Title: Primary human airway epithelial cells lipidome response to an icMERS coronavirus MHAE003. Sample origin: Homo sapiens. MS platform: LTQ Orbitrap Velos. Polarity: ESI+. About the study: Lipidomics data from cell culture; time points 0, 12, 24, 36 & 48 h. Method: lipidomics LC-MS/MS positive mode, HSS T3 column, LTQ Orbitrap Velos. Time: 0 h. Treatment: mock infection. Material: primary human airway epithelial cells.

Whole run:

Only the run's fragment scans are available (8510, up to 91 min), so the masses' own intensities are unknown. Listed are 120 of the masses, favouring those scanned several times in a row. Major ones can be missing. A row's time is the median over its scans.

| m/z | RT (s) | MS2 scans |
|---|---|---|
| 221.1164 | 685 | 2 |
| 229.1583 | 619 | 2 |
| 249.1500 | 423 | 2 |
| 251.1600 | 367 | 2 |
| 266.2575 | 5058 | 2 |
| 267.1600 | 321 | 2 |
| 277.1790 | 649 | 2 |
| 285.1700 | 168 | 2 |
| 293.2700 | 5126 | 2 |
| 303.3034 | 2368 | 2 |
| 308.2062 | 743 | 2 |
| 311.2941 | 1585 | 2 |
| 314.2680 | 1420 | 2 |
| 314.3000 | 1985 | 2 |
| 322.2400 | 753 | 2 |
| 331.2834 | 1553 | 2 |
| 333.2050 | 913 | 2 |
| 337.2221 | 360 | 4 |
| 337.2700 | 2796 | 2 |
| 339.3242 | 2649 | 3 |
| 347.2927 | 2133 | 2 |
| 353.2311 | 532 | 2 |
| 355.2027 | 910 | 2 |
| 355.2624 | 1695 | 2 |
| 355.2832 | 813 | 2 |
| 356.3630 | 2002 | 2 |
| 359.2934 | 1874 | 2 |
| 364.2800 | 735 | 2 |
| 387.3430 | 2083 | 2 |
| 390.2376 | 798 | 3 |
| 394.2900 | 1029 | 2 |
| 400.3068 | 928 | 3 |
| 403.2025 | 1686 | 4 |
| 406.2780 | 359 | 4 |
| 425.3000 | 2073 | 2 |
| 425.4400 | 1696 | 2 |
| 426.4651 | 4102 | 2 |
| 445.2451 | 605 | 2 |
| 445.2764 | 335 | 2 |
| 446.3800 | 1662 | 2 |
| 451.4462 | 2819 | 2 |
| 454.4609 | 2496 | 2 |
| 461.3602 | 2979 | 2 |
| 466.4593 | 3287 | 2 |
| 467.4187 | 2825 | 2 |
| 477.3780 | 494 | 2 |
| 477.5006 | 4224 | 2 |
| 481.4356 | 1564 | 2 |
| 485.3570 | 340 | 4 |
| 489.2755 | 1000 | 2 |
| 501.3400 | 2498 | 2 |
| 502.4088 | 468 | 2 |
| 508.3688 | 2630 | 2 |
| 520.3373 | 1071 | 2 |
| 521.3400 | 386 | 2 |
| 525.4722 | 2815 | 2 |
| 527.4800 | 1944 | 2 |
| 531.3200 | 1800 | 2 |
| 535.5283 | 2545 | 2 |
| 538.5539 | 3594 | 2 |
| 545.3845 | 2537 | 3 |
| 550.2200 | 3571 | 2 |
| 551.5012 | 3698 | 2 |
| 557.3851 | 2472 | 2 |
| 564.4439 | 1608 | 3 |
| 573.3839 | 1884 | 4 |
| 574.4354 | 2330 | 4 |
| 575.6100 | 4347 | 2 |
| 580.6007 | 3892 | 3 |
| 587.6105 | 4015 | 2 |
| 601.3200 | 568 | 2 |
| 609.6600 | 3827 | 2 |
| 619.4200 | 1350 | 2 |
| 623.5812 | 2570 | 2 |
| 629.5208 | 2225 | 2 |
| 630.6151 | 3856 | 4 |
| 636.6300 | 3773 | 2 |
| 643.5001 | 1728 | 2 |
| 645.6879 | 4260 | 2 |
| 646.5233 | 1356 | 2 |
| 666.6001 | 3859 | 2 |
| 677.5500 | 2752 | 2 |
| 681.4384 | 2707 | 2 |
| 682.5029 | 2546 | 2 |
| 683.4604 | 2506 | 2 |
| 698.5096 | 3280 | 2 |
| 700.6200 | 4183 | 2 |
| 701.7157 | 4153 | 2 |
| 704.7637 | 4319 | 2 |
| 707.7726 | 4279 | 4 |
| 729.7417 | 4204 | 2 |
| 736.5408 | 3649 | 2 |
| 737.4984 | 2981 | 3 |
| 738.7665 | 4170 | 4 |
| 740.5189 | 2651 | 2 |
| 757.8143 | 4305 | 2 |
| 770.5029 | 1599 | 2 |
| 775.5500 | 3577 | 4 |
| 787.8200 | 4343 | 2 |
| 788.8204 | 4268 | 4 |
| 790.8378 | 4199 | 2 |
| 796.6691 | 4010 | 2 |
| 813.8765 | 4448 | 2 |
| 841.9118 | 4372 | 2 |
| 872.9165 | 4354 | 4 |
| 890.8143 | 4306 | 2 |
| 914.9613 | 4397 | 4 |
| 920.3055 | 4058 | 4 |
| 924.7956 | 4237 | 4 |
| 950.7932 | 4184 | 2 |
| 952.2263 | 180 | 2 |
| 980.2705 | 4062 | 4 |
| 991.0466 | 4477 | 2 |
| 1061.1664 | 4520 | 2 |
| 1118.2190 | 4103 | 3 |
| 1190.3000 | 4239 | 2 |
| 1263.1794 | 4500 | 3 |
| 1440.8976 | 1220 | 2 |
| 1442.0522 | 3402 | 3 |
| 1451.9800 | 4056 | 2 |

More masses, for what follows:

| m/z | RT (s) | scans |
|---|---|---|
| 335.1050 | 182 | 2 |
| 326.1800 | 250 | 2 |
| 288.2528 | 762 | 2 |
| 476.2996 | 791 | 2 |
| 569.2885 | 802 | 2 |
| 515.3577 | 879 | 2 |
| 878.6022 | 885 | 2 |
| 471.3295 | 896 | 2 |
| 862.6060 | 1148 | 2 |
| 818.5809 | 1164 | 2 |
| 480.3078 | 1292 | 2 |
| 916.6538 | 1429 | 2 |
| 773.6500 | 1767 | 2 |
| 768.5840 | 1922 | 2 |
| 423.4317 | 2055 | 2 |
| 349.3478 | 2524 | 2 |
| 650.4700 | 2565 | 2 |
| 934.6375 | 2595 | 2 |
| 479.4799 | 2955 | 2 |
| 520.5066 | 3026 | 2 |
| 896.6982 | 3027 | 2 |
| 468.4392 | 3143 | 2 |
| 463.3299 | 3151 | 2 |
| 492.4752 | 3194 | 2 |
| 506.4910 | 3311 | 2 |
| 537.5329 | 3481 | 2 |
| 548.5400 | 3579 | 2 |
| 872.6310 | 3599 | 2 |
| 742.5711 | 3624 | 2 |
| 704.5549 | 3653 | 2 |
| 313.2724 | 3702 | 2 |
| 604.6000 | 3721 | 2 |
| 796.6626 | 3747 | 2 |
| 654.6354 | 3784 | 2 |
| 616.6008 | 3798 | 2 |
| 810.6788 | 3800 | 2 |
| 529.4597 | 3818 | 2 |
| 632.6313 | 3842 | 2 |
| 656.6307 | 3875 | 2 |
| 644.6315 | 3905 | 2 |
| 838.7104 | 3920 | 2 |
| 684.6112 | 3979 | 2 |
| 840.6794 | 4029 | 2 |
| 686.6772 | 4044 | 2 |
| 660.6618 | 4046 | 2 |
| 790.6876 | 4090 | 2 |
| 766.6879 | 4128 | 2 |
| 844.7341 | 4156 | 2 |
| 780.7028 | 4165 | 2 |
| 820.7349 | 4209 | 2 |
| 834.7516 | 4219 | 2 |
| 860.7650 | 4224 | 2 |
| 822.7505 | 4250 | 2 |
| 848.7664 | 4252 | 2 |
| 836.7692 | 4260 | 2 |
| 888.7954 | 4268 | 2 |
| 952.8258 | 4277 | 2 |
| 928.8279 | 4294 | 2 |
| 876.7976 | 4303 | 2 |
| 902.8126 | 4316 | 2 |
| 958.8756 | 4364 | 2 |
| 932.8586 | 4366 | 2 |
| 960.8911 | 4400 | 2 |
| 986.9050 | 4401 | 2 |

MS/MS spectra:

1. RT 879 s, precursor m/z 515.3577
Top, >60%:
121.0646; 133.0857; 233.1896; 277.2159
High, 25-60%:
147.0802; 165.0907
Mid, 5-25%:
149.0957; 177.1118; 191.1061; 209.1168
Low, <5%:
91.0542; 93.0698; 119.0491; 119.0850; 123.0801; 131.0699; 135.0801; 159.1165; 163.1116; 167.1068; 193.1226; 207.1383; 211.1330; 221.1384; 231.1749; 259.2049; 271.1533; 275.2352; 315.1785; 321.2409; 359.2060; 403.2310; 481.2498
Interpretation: [M+H]+ of C28H50O8; best candidate, uncertain: CC(C)(C)CC(C)(C)c1ccc(OCCOCCOCCOCCOCCOCCOCCO)cc1. Likely class: Benzene and substituted derivatives.
Chance of each structure for C28H50O8 [M+H]+:
CC(C)(C)CC(C)(C)c1ccc(OCCOCCOCCOCCOCCOCCOCCO)cc1: 0.67
CCCCCCCCc1ccc(OCCOCCOCCOCCOCCOCCOCCO)cc1: 0.03
something else: 0.30
Peak assignments:
277.2159 C18H29O2+
233.1896 C16H25O+
209.1168 C12H17O3+
191.1061 C12H15O2+
165.0907 C10H13O2+
163.1116 C11H15O+
149.0957 C10H13O+
147.0802 C10H11O+
121.0646 C8H9O+

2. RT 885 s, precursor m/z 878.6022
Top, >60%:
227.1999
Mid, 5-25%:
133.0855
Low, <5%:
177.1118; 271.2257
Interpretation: Likely CCCCCCCCCCCC(=O)OCCOCCOCCOCCOCCOCCOCCOCCOCCOCCOCCOCCOCCOCCOCCO or a close isomer (C42H84O17, [M+NH4]+). Likely class: Fatty Acyls.
Peak assignments:
227.1999 C14H27O2+
133.0855 C6H13O3+

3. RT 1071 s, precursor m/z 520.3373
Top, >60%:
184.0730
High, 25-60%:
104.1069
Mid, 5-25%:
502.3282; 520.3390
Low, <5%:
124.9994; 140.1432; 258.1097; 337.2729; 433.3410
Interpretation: Lipid: LPC 18:2 (C26H50NO7P, [M+H]+).
Peak assignments:
520.3390 precursor
502.3282 C26H49NO6P+ (loss of H2O)
184.0730 C5H15NO4P+
104.1069 C5H14NO+

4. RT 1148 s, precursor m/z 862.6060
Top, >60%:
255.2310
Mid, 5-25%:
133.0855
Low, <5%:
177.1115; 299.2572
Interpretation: Likely CCCCCCCCCCCCCC(=O)OCCOCCOCCOCCOCCOCCOCCOCCOCCOCCOCCOCCOCCOCCO or a close isomer (C42H84O16, [M+NH4]+). Likely class: Fatty Acyls.
Peak assignments:
255.2310 C16H31O2+
133.0855 C6H13O3+

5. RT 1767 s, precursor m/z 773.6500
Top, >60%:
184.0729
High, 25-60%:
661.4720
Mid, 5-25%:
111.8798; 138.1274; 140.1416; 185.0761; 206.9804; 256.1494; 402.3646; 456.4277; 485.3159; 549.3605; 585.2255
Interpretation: Lipid: SM 39:1;O2 (C44H89N2O6P, [M+H]+). Only the total of carbons and double bonds is known.
Peak assignments:
184.0729 C5H15NO4P+
138.1274 C9H16N+

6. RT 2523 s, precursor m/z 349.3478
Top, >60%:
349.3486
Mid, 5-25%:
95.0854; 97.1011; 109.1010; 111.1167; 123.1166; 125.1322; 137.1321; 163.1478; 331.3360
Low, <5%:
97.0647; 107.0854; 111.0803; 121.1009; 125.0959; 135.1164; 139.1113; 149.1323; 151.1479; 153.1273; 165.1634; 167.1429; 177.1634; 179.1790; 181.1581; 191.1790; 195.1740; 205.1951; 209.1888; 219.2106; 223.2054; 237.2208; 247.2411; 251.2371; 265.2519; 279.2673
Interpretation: Likely the lipid FA 24:1 (C24H46O2, [M+H-H2O]+).
Peak assignments:
349.3486 precursor
331.3360 C24H43+ (loss of H2O)
279.2673 C19H35O+ (loss of C5H10)
265.2519 C18H33O+ (loss of C6H12)
251.2371 C17H31O+ (loss of C7H14)
247.2411 C18H31+ (loss of C6H14O)
237.2208 C16H29O+ (loss of C8H16)
223.2054 C15H27O+ (loss of C9H18)
219.2106 C16H27+ (loss of C8H18O)
209.1888 C14H25O+ (loss of C10H20)
205.1951 C15H25+ (loss of C9H20O)
195.1740 C13H23O+ (loss of C11H22)
191.1790 C14H23+ (loss of C10H22O)
181.1581 C12H21O+ (loss of C12H24)
179.1790 C13H23+ (loss of C11H22O)
177.1634 C13H21+ (loss of C11H24O)
167.1429 C11H19O+ (loss of C13H26)
165.1634 C12H21+ (loss of C12H24O)
163.1478 C12H19+ (loss of C12H26O)
153.1273 C10H17O+ (loss of C14H28)
151.1479 C11H19+ (loss of C13H26O)
149.1323 C11H17+
139.1113 C9H15O+
137.1321 C10H17+
135.1164 C10H15+
125.1322 C9H17+
125.0959 C8H13O+
123.1166 C9H15+
121.1009 C9H13+
111.1167 C8H15+
111.0803 C7H11O+
109.1010 C8H13+
107.0854 C8H11+
97.1011 C7H13+
97.0647 C6H9O+
95.0854 C7H11+

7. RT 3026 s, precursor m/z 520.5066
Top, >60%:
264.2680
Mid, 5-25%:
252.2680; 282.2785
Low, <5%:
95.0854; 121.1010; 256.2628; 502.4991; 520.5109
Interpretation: [M+H-H2O]+ of Cer 18:1;O2/16:0, C34H67NO3 (rule-based lipid annotation).
Peak assignments:
520.5109 precursor
282.2785 C18H36NO+
264.2680 C18H34N+
252.2680 C17H34N+

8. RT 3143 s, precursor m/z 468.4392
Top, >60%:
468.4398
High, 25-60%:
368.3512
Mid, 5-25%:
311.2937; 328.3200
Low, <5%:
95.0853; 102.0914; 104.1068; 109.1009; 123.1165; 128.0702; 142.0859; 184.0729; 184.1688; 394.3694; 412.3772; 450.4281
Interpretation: Likely CCCCCCCCCCCCCCCCCC(=O)OCCN1C(C)(C)CC(O)CC1(C)C or a close isomer (C29H57NO3, [M+H]+). Likely class: Fatty Acyls.
Peak assignments:
468.4398 precursor
412.3772 C25H50NO3+ (loss of C4H8)
368.3512 C23H46NO2+ (loss of C6H12O)
328.3200 C20H42NO2+ (loss of C9H16O)
311.2937 C20H39O2+ (loss of C9H19NO)

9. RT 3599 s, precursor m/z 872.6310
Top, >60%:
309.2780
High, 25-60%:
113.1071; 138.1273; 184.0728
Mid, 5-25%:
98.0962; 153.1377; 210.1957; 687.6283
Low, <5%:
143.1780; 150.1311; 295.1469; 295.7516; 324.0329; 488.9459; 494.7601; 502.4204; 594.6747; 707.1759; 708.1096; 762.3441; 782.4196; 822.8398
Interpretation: Likely the lipid PS 42:2 (C48H90NO10P, [M+H]+).
Peak assignments:
687.6283 C45H83O4+ (loss of C3H8NO6P)
309.2780 C20H37O2+
184.0728 C5H15NO4P+
138.1273 C9H16N+
98.0962 C6H12N+

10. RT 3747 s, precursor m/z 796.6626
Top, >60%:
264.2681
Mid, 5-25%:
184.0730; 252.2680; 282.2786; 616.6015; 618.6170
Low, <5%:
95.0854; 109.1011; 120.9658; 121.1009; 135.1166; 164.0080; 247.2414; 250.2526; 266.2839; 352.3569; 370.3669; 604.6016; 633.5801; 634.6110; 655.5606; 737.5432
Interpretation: Level 3: HexCer 18:1;O2/23:1 | C47H89NO8 | [M+H]+.
Peak assignments:
618.6170 C41H80NO2+ (loss of C6H10O6)
616.6015 C41H78NO2+ (loss of C6H12O6)
282.2786 C18H36NO+
264.2681 C18H34N+
252.2680 C17H34N+

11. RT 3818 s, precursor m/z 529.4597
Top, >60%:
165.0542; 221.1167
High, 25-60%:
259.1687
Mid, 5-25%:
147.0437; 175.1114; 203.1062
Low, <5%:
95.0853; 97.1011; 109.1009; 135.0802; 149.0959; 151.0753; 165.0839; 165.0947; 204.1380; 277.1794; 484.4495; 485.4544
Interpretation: [M+H]+ of C35H60O3; a weak lead is CCCCCCCCCCCCCCCCCCOC(=O)C=Cc1cc(C(C)(C)C)c(O)c(C(C)(C)C)c1 or something close to it. Likely class: Fatty Acyls.
Peak assignments:
259.1687 C17H23O2+
221.1167 C13H17O3+
203.1062 C13H15O2+
175.1114 C12H15O+
165.0542 C9H9O3+
147.0437 C9H7O2+
135.0802 C9H11O+

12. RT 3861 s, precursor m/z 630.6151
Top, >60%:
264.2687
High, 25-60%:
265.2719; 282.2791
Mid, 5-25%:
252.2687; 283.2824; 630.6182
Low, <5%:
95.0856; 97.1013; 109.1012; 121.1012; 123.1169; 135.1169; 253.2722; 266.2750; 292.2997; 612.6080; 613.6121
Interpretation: Lipid: Cer 18:1;O2/24:1 (C42H81NO3, [M+H-H2O]+).
Peak assignments:
630.6182 precursor
282.2791 C18H36NO+
264.2687 C18H34N+
252.2687 C17H34N+

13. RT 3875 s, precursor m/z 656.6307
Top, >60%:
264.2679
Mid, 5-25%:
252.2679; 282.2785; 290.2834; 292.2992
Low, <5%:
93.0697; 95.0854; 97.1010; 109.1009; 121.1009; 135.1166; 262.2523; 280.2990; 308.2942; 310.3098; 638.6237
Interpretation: Lipid: Cer 18:1;O2/26:2 (C44H83NO3, [M+H-H2O]+).
Peak assignments:
292.2992 C20H38N+
290.2834 C20H36N+
282.2785 C18H36NO+
264.2679 C18H34N+
252.2679 C17H34N+

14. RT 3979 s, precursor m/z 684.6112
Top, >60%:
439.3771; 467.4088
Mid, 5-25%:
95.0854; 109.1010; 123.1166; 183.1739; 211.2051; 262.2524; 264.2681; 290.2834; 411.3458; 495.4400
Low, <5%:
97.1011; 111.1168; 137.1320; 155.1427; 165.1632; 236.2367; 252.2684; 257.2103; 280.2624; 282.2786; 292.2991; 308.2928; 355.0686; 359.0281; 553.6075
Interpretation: [M+NH4]+ of TG 38:0, C41H78O6 (rule-based lipid annotation). Only the total of carbons and double bonds is known.
Peak assignments:
495.4400 C31H59O4+ (loss of C10H23NO2)
467.4088 C29H55O4+
439.3771 C27H51O4+
411.3458 C25H47O4+
290.2834 C20H36N+
264.2681 C18H34N+
262.2524 C18H32N+
236.2367 C16H30N+
211.2051 C14H27O+
183.1739 C12H23O+
123.1166 C9H15+
109.1010 C8H13+
95.0854 C7H11+

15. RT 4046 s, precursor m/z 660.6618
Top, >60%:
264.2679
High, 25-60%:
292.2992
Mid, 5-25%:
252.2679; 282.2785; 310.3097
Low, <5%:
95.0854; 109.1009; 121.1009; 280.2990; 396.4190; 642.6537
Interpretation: The fragments point to ceramide: Cer 18:1;O2/26:0, C44H87NO3, [M+H-H2O]+.
Peak assignments:
310.3097 C20H40NO+
292.2992 C20H38N+
282.2785 C18H36NO+
264.2679 C18H34N+
252.2679 C17H34N+

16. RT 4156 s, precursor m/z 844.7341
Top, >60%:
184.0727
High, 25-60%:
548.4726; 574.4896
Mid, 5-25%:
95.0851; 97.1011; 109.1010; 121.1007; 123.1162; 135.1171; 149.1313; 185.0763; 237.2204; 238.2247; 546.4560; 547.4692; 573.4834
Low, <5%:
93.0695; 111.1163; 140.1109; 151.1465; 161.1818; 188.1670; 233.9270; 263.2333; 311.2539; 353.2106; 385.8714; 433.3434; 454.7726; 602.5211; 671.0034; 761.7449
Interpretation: Lipid: TG 50:4 (C53H94O6, [M+NH4]+).
Peak assignments:
573.4834 C37H65O4+
547.4692 C35H63O4+
237.2204 C16H29O+
149.1313 C11H17+
135.1171 C10H15+
123.1162 C9H15+
121.1007 C9H13+
111.1163 C8H15+
109.1010 C8H13+
97.1011 C7H13+
95.0851 C7H11+

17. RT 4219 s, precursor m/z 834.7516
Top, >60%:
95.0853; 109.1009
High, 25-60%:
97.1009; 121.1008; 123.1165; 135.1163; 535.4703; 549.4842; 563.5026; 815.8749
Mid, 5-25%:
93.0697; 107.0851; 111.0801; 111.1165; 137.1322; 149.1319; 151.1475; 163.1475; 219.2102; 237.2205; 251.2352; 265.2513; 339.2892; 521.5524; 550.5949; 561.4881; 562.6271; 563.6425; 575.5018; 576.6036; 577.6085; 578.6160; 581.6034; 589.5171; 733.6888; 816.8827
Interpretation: triacylglycerol; TG 49:2; C52H96O6; [M+NH4]+.
Peak assignments:
733.6888 C51H89O2+
589.5171 C38H69O4+
581.6034 C42H77+
576.6036 C39H78NO+
575.5018 C37H67O4+
563.5026 C36H67O4+
562.6271 C39H80N+
561.4881 C36H65O4+
550.5949 C37H76NO+
549.4842 C35H65O4+
535.4703 C34H63O4+
339.2892 C21H39O3+
265.2513 C18H33O+
251.2352 C17H31O+
237.2205 C16H29O+
219.2102 C16H27+
163.1475 C12H19+
151.1475 C11H19+
149.1319 C11H17+
137.1322 C10H17+
135.1163 C10H15+
123.1165 C9H15+
121.1008 C9H13+
111.1165 C8H15+
111.0801 C7H11O+
109.1009 C8H13+
107.0851 C8H11+
97.1009 C7H13+
95.0853 C7H11+
93.0697 C7H9+

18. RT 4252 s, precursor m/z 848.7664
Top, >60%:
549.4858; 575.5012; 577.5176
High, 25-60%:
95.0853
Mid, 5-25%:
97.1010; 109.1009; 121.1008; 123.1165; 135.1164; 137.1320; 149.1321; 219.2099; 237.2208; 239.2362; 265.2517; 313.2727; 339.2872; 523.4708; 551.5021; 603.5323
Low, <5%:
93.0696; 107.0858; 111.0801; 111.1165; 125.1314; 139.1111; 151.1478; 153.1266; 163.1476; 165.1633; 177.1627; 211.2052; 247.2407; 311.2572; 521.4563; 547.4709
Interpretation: triacylglycerol; TG 50:2; C53H98O6; [M+NH4]+.
Peak assignments:
603.5323 C39H71O4+
577.5176 C37H69O4+
575.5012 C37H67O4+
551.5021 C35H67O4+
549.4858 C35H65O4+
547.4709 C35H63O4+
523.4708 C33H63O4+
339.2872 C21H39O3+
313.2727 C19H37O3+
265.2517 C18H33O+
247.2407 C18H31+
239.2362 C16H31O+
237.2208 C16H29O+
219.2099 C16H27+
149.1321 C11H17+
137.1320 C10H17+
135.1164 C10H15+
123.1165 C9H15+
121.1008 C9H13+
111.1165 C8H15+
111.0801 C7H11O+
109.1009 C8H13+
97.1010 C7H13+
95.0853 C7H11+

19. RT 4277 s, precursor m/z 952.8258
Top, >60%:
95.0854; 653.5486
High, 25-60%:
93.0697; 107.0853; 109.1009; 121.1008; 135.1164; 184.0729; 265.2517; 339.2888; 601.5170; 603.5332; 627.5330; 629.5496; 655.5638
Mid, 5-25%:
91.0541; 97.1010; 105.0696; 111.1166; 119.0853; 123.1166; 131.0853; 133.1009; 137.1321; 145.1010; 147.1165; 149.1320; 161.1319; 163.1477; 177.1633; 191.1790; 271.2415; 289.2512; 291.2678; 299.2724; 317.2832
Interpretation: Lipid: TG 58:6 (C61H106O6, [M+NH4]+).
Peak assignments:
655.5638 C43H75O4+
653.5486 C43H73O4+
629.5496 C41H73O4+
627.5330 C41H71O4+
603.5332 C39H71O4+
601.5170 C39H69O4+
339.2888 C21H39O3+
317.2832 C22H37O+
299.2724 C22H35+
291.2678 C20H35O+
289.2512 C20H33O+
271.2415 C20H31+
265.2517 C18H33O+
191.1790 C14H23+
177.1633 C13H21+
163.1477 C12H19+
161.1319 C12H17+
149.1320 C11H17+
147.1165 C11H15+
145.1010 C11H13+
137.1321 C10H17+
135.1164 C10H15+
133.1009 C10H13+
131.0853 C10H11+
123.1166 C9H15+
121.1008 C9H13+
119.0853 C9H11+
111.1166 C8H15+
109.1009 C8H13+
107.0853 C8H11+
105.0696 C8H9+
97.1010 C7H13+
95.0854 C7H11+
93.0697 C7H9+
91.0541 C7H7+

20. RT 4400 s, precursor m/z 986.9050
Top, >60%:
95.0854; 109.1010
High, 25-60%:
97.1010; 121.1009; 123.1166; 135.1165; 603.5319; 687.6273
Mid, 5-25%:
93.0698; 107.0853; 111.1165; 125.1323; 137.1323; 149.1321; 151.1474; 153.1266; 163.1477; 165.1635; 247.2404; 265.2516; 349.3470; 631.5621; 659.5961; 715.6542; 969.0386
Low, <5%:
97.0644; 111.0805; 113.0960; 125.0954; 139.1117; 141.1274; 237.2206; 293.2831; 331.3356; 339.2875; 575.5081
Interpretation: Lipid: TG 60:3 (C63H116O6, [M+NH4]+).
Peak assignments:
715.6542 C47H87O4+
687.6273 C45H83O4+
659.5961 C43H79O4+
631.5621 C41H75O4+
603.5319 C39H71O4+
349.3470 C24H45O+
339.2875 C21H39O3+
293.2831 C20H37O+
265.2516 C18H33O+
247.2404 C18H31+
237.2206 C16H29O+
165.1635 C12H21+
163.1477 C12H19+
153.1266 C10H17O+
151.1474 C11H19+
149.1321 C11H17+
141.1274 C9H17O+
139.1117 C9H15O+
137.1323 C10H17+
135.1165 C10H15+
125.1323 C9H17+
123.1166 C9H15+
121.1009 C9H13+
111.1165 C8H15+
111.0805 C7H11O+
109.1010 C8H13+
107.0853 C8H11+
97.1010 C7H13+
95.0854 C7H11+
93.0698 C7H9+

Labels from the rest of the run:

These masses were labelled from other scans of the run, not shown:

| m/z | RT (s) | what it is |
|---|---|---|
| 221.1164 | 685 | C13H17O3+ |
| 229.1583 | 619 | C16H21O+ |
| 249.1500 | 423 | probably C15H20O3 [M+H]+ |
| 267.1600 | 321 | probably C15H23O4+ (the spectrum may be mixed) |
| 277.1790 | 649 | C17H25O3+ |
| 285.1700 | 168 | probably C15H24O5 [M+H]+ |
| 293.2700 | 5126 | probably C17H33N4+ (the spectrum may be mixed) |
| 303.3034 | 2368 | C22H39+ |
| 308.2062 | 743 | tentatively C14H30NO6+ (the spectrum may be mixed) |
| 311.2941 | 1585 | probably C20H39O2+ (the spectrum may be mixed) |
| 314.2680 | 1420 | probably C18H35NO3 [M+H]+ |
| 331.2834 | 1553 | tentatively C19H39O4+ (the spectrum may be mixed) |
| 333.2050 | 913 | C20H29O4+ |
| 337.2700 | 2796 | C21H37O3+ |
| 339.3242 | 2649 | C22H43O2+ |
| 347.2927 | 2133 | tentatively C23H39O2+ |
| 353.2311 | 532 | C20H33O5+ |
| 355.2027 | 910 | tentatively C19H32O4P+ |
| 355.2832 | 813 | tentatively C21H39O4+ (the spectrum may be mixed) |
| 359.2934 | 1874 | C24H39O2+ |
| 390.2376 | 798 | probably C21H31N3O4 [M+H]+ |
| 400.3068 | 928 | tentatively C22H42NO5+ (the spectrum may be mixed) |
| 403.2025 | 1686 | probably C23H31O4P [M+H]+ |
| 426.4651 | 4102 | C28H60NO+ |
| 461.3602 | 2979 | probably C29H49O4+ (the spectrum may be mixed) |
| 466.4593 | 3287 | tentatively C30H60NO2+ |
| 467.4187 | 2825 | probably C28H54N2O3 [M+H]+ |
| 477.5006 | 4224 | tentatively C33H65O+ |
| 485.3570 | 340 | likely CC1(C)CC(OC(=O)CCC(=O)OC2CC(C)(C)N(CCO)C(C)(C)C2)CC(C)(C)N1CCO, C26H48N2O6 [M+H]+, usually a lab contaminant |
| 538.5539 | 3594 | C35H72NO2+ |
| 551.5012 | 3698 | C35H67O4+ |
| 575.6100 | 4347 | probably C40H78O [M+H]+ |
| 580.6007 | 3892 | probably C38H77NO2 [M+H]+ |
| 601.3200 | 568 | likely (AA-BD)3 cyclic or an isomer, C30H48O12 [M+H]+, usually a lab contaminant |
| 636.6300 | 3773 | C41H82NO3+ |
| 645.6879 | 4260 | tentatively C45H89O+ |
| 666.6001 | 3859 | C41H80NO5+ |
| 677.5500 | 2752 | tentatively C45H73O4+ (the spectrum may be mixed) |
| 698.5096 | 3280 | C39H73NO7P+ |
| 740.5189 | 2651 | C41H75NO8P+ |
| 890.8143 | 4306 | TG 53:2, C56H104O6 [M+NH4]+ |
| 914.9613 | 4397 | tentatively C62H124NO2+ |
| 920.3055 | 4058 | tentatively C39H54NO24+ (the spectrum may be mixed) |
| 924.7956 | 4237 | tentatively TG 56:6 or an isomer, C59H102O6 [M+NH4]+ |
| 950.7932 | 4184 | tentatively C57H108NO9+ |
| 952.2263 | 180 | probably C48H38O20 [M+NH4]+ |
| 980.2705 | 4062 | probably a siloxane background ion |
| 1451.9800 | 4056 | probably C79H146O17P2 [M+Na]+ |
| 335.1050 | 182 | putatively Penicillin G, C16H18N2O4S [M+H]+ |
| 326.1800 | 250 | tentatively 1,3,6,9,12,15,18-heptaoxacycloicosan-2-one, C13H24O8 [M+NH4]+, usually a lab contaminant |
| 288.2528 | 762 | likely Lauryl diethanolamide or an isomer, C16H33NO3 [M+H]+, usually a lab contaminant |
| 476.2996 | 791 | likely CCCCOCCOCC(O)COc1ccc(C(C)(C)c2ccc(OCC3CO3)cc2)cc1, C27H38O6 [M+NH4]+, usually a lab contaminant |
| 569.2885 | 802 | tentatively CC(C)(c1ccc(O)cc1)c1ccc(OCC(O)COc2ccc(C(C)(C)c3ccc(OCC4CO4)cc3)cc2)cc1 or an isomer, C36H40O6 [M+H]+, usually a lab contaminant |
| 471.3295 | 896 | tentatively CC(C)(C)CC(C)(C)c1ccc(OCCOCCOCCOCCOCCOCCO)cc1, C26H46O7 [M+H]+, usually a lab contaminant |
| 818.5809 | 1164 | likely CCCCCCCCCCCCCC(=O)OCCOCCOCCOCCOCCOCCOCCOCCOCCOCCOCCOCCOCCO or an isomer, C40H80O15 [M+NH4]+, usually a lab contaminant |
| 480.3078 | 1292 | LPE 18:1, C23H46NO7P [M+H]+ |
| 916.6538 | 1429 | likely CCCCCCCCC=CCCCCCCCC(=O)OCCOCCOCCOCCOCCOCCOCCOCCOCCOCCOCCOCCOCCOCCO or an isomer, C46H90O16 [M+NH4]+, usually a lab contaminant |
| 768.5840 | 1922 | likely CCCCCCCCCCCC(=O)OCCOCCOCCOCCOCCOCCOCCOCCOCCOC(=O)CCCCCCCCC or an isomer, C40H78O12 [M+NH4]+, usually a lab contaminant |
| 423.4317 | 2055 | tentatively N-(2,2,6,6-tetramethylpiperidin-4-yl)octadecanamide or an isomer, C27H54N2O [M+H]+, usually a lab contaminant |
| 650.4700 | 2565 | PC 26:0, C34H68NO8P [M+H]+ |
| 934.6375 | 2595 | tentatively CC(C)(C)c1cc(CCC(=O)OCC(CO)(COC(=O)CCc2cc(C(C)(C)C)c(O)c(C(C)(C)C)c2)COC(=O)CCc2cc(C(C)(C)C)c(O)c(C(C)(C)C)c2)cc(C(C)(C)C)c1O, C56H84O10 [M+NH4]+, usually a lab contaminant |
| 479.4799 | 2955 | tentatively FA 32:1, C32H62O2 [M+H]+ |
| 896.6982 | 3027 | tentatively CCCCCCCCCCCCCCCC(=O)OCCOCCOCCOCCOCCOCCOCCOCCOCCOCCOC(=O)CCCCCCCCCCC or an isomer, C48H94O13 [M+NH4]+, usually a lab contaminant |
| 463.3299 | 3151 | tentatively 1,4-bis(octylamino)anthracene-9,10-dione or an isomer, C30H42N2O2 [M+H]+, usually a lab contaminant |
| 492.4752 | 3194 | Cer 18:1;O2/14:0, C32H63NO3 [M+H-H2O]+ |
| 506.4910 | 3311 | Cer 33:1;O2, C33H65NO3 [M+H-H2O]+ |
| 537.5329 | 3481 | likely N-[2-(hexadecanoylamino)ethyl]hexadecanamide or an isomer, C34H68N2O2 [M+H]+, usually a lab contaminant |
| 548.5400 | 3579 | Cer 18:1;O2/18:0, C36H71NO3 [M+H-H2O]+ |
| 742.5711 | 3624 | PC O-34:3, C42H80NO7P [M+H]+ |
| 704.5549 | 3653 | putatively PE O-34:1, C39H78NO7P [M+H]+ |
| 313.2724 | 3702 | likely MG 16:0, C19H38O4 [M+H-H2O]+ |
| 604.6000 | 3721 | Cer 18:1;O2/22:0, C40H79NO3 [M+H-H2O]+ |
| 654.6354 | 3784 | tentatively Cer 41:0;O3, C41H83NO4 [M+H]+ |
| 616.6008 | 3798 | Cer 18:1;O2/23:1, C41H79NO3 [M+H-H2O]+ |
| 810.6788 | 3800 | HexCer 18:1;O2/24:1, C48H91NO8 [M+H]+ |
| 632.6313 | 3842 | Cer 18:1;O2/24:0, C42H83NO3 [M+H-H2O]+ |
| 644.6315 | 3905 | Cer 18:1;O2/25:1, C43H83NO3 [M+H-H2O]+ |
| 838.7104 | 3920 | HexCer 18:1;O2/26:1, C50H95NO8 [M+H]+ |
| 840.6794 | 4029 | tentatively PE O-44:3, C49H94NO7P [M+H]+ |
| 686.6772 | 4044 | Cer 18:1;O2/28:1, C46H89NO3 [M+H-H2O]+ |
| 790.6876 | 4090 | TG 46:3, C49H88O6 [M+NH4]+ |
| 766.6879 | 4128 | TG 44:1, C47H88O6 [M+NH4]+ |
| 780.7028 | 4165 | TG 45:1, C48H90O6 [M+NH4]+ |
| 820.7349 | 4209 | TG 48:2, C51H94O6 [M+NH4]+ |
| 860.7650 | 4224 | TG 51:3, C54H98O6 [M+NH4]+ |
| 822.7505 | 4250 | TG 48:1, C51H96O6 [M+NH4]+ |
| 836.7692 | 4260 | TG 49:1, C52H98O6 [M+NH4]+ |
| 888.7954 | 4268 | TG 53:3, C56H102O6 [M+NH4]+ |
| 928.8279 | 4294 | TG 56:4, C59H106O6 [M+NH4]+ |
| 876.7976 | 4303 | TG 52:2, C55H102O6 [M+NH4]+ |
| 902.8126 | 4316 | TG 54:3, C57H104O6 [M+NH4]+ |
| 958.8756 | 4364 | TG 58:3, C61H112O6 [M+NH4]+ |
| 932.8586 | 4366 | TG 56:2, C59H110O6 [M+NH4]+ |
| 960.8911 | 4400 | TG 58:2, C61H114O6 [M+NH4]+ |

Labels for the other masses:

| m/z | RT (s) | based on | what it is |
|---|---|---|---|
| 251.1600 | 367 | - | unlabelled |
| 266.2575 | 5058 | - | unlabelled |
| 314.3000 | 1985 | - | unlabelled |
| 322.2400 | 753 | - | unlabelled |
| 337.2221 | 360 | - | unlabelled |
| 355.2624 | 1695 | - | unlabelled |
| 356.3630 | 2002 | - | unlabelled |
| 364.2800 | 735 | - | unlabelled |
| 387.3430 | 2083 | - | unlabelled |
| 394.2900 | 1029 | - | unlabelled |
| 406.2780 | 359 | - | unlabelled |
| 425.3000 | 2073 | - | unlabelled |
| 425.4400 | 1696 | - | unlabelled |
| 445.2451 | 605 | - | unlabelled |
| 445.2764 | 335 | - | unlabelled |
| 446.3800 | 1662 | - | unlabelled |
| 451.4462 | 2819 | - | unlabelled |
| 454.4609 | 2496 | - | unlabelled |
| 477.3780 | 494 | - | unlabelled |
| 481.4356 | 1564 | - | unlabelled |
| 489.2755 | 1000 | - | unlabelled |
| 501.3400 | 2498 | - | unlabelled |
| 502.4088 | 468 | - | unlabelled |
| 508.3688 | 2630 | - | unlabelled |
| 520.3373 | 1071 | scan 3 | LPC 18:2, C26H50NO7P [M+H]+ |
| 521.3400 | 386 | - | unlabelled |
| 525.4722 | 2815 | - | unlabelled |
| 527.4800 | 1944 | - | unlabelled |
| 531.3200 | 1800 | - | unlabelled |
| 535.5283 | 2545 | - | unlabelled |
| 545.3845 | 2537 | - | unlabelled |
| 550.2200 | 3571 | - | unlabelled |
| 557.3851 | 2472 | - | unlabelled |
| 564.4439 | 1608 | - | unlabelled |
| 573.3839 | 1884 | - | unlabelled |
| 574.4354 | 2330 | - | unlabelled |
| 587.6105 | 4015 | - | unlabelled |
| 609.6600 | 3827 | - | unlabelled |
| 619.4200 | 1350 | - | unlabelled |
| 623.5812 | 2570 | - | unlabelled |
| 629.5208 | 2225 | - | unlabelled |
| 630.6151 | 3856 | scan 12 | Cer 18:1;O2/24:1, C42H81NO3 [M+H-H2O]+ |
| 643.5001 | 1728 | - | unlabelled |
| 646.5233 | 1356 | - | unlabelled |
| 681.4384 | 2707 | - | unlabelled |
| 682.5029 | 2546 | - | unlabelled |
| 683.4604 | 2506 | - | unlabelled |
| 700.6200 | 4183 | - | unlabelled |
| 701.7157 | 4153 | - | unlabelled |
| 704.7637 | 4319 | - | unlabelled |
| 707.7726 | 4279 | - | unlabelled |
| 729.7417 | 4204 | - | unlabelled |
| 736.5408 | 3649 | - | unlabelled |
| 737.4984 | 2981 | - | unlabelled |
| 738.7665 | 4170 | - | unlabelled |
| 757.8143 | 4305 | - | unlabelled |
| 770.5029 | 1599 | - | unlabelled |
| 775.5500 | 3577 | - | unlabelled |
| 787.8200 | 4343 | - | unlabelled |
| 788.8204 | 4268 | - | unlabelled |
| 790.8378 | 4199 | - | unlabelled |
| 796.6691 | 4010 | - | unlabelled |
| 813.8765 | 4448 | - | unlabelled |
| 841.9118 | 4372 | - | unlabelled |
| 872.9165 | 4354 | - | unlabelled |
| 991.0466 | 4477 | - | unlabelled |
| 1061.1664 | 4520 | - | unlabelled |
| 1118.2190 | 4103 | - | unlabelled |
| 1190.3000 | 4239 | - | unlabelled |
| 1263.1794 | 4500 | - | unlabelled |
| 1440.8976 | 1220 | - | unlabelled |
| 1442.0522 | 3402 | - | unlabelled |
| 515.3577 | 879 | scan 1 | tentatively CC(C)(C)CC(C)(C)c1ccc(OCCOCCOCCOCCOCCOCCOCCO)cc1, C28H50O8 [M+H]+, usually a lab contaminant |
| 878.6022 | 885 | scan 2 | likely CCCCCCCCCCCC(=O)OCCOCCOCCOCCOCCOCCOCCOCCOCCOCCOCCOCCOCCOCCOCCO or an isomer, C42H84O17 [M+NH4]+, usually a lab contaminant |
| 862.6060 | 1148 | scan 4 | likely CCCCCCCCCCCCCC(=O)OCCOCCOCCOCCOCCOCCOCCOCCOCCOCCOCCOCCOCCOCCO or an isomer, C42H84O16 [M+NH4]+, usually a lab contaminant |
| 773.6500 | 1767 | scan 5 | SM 39:1;O2, C44H89N2O6P [M+H]+ |
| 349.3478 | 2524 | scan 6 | likely FA 24:1, C24H46O2 [M+H-H2O]+ |
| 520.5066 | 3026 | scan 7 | Cer 18:1;O2/16:0, C34H67NO3 [M+H-H2O]+ |
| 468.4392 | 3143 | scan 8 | likely CCCCCCCCCCCCCCCCCC(=O)OCCN1C(C)(C)CC(O)CC1(C)C or an isomer, C29H57NO3 [M+H]+, usually a lab contaminant |
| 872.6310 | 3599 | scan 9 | likely PS 42:2, C48H90NO10P [M+H]+ |
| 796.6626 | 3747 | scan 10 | HexCer 18:1;O2/23:1, C47H89NO8 [M+H]+ |
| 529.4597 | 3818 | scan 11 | tentatively CCCCCCCCCCCCCCCCCCOC(=O)C=Cc1cc(C(C)(C)C)c(O)c(C(C)(C)C)c1 or an isomer, C35H60O3 [M+H]+, usually a lab contaminant |
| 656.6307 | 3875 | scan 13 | Cer 18:1;O2/26:2, C44H83NO3 [M+H-H2O]+ |
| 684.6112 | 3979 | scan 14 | TG 38:0, C41H78O6 [M+NH4]+ |
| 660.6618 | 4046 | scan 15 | Cer 18:1;O2/26:0, C44H87NO3 [M+H-H2O]+ |
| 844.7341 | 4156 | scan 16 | TG 50:4, C53H94O6 [M+NH4]+ |
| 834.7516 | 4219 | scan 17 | TG 49:2, C52H96O6 [M+NH4]+ |
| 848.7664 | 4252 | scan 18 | TG 50:2, C53H98O6 [M+NH4]+ |
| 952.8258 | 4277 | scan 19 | TG 58:6, C61H106O6 [M+NH4]+ |
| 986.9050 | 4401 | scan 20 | TG 60:3, C63H116O6 [M+NH4]+ |

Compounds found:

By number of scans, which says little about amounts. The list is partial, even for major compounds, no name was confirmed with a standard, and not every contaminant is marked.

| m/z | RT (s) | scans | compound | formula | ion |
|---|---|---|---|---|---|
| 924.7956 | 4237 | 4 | tentatively TG 56:6 or an isomer | C59H102O6 | [M+NH4]+ |
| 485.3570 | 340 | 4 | likely CC1(C)CC(OC(=O)CCC(=O)OC2CC(C)(C)N(CCO)C(C)(C)C2)CC(C)(C)N1CCO, usually a lab contaminant | C26H48N2O6 | [M+H]+ |
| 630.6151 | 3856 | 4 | Cer 18:1;O2/24:1 | C42H81NO3 | [M+H-H2O]+ |
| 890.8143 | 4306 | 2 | TG 53:2 | C56H104O6 | [M+NH4]+ |
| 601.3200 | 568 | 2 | likely (AA-BD)3 cyclic or an isomer, usually a lab contaminant | C30H48O12 | [M+H]+ |
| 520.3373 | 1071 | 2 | LPC 18:2 | C26H50NO7P | [M+H]+ |
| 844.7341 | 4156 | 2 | TG 50:4 | C53H94O6 | [M+NH4]+ |
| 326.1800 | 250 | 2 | tentatively 1,3,6,9,12,15,18-heptaoxacycloicosan-2-one, usually a lab contaminant | C13H24O8 | [M+NH4]+ |
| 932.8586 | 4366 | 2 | TG 56:2 | C59H110O6 | [M+NH4]+ |
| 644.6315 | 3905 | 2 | Cer 18:1;O2/25:1 | C43H83NO3 | [M+H-H2O]+ |
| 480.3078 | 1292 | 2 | LPE 18:1 | C23H46NO7P | [M+H]+ |
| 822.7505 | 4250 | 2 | TG 48:1 | C51H96O6 | [M+NH4]+ |
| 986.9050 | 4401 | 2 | TG 60:3 | C63H116O6 | [M+NH4]+ |
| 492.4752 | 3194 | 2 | Cer 18:1;O2/14:0 | C32H63NO3 | [M+H-H2O]+ |
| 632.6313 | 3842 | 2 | Cer 18:1;O2/24:0 | C42H83NO3 | [M+H-H2O]+ |
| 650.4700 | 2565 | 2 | PC 26:0 | C34H68NO8P | [M+H]+ |
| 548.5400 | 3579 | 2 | Cer 18:1;O2/18:0 | C36H71NO3 | [M+H-H2O]+ |
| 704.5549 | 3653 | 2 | putatively PE O-34:1 | C39H78NO7P | [M+H]+ |
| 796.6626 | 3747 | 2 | HexCer 18:1;O2/23:1 | C47H89NO8 | [M+H]+ |
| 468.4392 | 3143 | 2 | likely CCCCCCCCCCCCCCCCCC(=O)OCCN1C(C)(C)CC(O)CC1(C)C or an isomer, usually a lab contaminant | C29H57NO3 | [M+H]+ |
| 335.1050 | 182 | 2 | putatively Penicillin G | C16H18N2O4S | [M+H]+ |
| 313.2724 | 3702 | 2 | likely MG 16:0 | C19H38O4 | [M+H-H2O]+ |
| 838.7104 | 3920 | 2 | HexCer 18:1;O2/26:1 | C50H95NO8 | [M+H]+ |
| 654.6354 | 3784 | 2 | tentatively Cer 41:0;O3 | C41H83NO4 | [M+H]+ |
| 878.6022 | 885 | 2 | likely CCCCCCCCCCCC(=O)OCCOCCOCCOCCOCCOCCOCCOCCOCCOCCOCCOCCOCCOCCOCCO or an isomer, usually a lab contaminant | C42H84O17 | [M+NH4]+ |
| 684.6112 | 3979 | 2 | TG 38:0 | C41H78O6 | [M+NH4]+ |
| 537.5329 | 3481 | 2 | likely N-[2-(hexadecanoylamino)ethyl]hexadecanamide or an isomer, usually a lab contaminant | C34H68N2O2 | [M+H]+ |
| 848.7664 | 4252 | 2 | TG 50:2 | C53H98O6 | [M+NH4]+ |
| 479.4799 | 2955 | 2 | tentatively FA 32:1 | C32H62O2 | [M+H]+ |
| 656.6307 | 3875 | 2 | Cer 18:1;O2/26:2 | C44H83NO3 | [M+H-H2O]+ |
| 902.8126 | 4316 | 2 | TG 54:3 | C57H104O6 | [M+NH4]+ |
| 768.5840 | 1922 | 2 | likely CCCCCCCCCCCC(=O)OCCOCCOCCOCCOCCOCCOCCOCCOCCOC(=O)CCCCCCCCC or an isomer, usually a lab contaminant | C40H78O12 | [M+NH4]+ |
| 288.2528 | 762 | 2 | likely Lauryl diethanolamide or an isomer, usually a lab contaminant | C16H33NO3 | [M+H]+ |
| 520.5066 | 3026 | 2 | Cer 18:1;O2/16:0 | C34H67NO3 | [M+H-H2O]+ |
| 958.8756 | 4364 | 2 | TG 58:3 | C61H112O6 | [M+NH4]+ |
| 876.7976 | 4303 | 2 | TG 52:2 | C55H102O6 | [M+NH4]+ |
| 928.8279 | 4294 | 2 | TG 56:4 | C59H106O6 | [M+NH4]+ |
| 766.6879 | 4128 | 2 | TG 44:1 | C47H88O6 | [M+NH4]+ |
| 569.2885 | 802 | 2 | tentatively CC(C)(c1ccc(O)cc1)c1ccc(OCC(O)COc2ccc(C(C)(C)c3ccc(OCC4CO4)cc3)cc2)cc1 or an isomer, usually a lab contaminant | C36H40O6 | [M+H]+ |
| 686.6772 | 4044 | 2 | Cer 18:1;O2/28:1 | C46H89NO3 | [M+H-H2O]+ |
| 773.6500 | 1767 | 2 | SM 39:1;O2 | C44H89N2O6P | [M+H]+ |
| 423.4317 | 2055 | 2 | tentatively N-(2,2,6,6-tetramethylpiperidin-4-yl)octadecanamide or an isomer, usually a lab contaminant | C27H54N2O | [M+H]+ |
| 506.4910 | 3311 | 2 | Cer 33:1;O2 | C33H65NO3 | [M+H-H2O]+ |
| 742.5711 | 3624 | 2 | PC O-34:3 | C42H80NO7P | [M+H]+ |
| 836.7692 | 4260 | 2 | TG 49:1 | C52H98O6 | [M+NH4]+ |
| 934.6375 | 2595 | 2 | tentatively CC(C)(C)c1cc(CCC(=O)OCC(CO)(COC(=O)CCc2cc(C(C)(C)C)c(O)c(C(C)(C)C)c2)COC(=O)CCc2cc(C(C)(C)C)c(O)c(C(C)(C)C)c2)cc(C(C)(C)C)c1O, usually a lab contaminant | C56H84O10 | [M+NH4]+ |
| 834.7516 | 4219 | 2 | TG 49:2 | C52H96O6 | [M+NH4]+ |
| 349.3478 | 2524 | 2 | likely FA 24:1 | C24H46O2 | [M+H-H2O]+ |
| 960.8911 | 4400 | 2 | TG 58:2 | C61H114O6 | [M+NH4]+ |
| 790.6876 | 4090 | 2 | TG 46:3 | C49H88O6 | [M+NH4]+ |
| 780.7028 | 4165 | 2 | TG 45:1 | C48H90O6 | [M+NH4]+ |
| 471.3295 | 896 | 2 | tentatively CC(C)(C)CC(C)(C)c1ccc(OCCOCCOCCOCCOCCOCCO)cc1, usually a lab contaminant | C26H46O7 | [M+H]+ |
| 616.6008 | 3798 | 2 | Cer 18:1;O2/23:1 | C41H79NO3 | [M+H-H2O]+ |
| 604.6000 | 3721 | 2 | Cer 18:1;O2/22:0 | C40H79NO3 | [M+H-H2O]+ |
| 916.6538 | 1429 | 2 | likely CCCCCCCCC=CCCCCCCCC(=O)OCCOCCOCCOCCOCCOCCOCCOCCOCCOCCOCCOCCOCCOCCO or an isomer, usually a lab contaminant | C46H90O16 | [M+NH4]+ |
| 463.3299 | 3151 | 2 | tentatively 1,4-bis(octylamino)anthracene-9,10-dione or an isomer, usually a lab contaminant | C30H42N2O2 | [M+H]+ |
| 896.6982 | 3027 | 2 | tentatively CCCCCCCCCCCCCCCC(=O)OCCOCCOCCOCCOCCOCCOCCOCCOCCOCCOC(=O)CCCCCCCCCCC or an isomer, usually a lab contaminant | C48H94O13 | [M+NH4]+ |
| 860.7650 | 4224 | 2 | TG 51:3 | C54H98O6 | [M+NH4]+ |
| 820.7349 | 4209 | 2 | TG 48:2 | C51H94O6 | [M+NH4]+ |
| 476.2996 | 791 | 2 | likely CCCCOCCOCC(O)COc1ccc(C(C)(C)c2ccc(OCC3CO3)cc2)cc1, usually a lab contaminant | C27H38O6 | [M+NH4]+ |
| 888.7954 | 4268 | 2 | TG 53:3 | C56H102O6 | [M+NH4]+ |
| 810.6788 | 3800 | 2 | HexCer 18:1;O2/24:1 | C48H91NO8 | [M+H]+ |
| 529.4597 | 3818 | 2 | tentatively CCCCCCCCCCCCCCCCCCOC(=O)C=Cc1cc(C(C)(C)C)c(O)c(C(C)(C)C)c1 or an isomer, usually a lab contaminant | C35H60O3 | [M+H]+ |
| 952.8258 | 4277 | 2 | TG 58:6 | C61H106O6 | [M+NH4]+ |
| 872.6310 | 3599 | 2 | likely PS 42:2 | C48H90NO10P | [M+H]+ |
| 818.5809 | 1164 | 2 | likely CCCCCCCCCCCCCC(=O)OCCOCCOCCOCCOCCOCCOCCOCCOCCOCCOCCOCCOCCO or an isomer, usually a lab contaminant | C40H80O15 | [M+NH4]+ |
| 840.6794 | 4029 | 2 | tentatively PE O-44:3 | C49H94NO7P | [M+H]+ |
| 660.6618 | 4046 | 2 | Cer 18:1;O2/26:0 | C44H87NO3 | [M+H-H2O]+ |
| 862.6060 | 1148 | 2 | likely CCCCCCCCCCCCCC(=O)OCCOCCOCCOCCOCCOCCOCCOCCOCCOCCOCCOCCOCCOCCO or an isomer, usually a lab contaminant | C42H84O16 | [M+NH4]+ |
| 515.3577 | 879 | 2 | tentatively CC(C)(C)CC(C)(C)c1ccc(OCCOCCOCCOCCOCCOCCOCCO)cc1, usually a lab contaminant | C28H50O8 | [M+H]+ |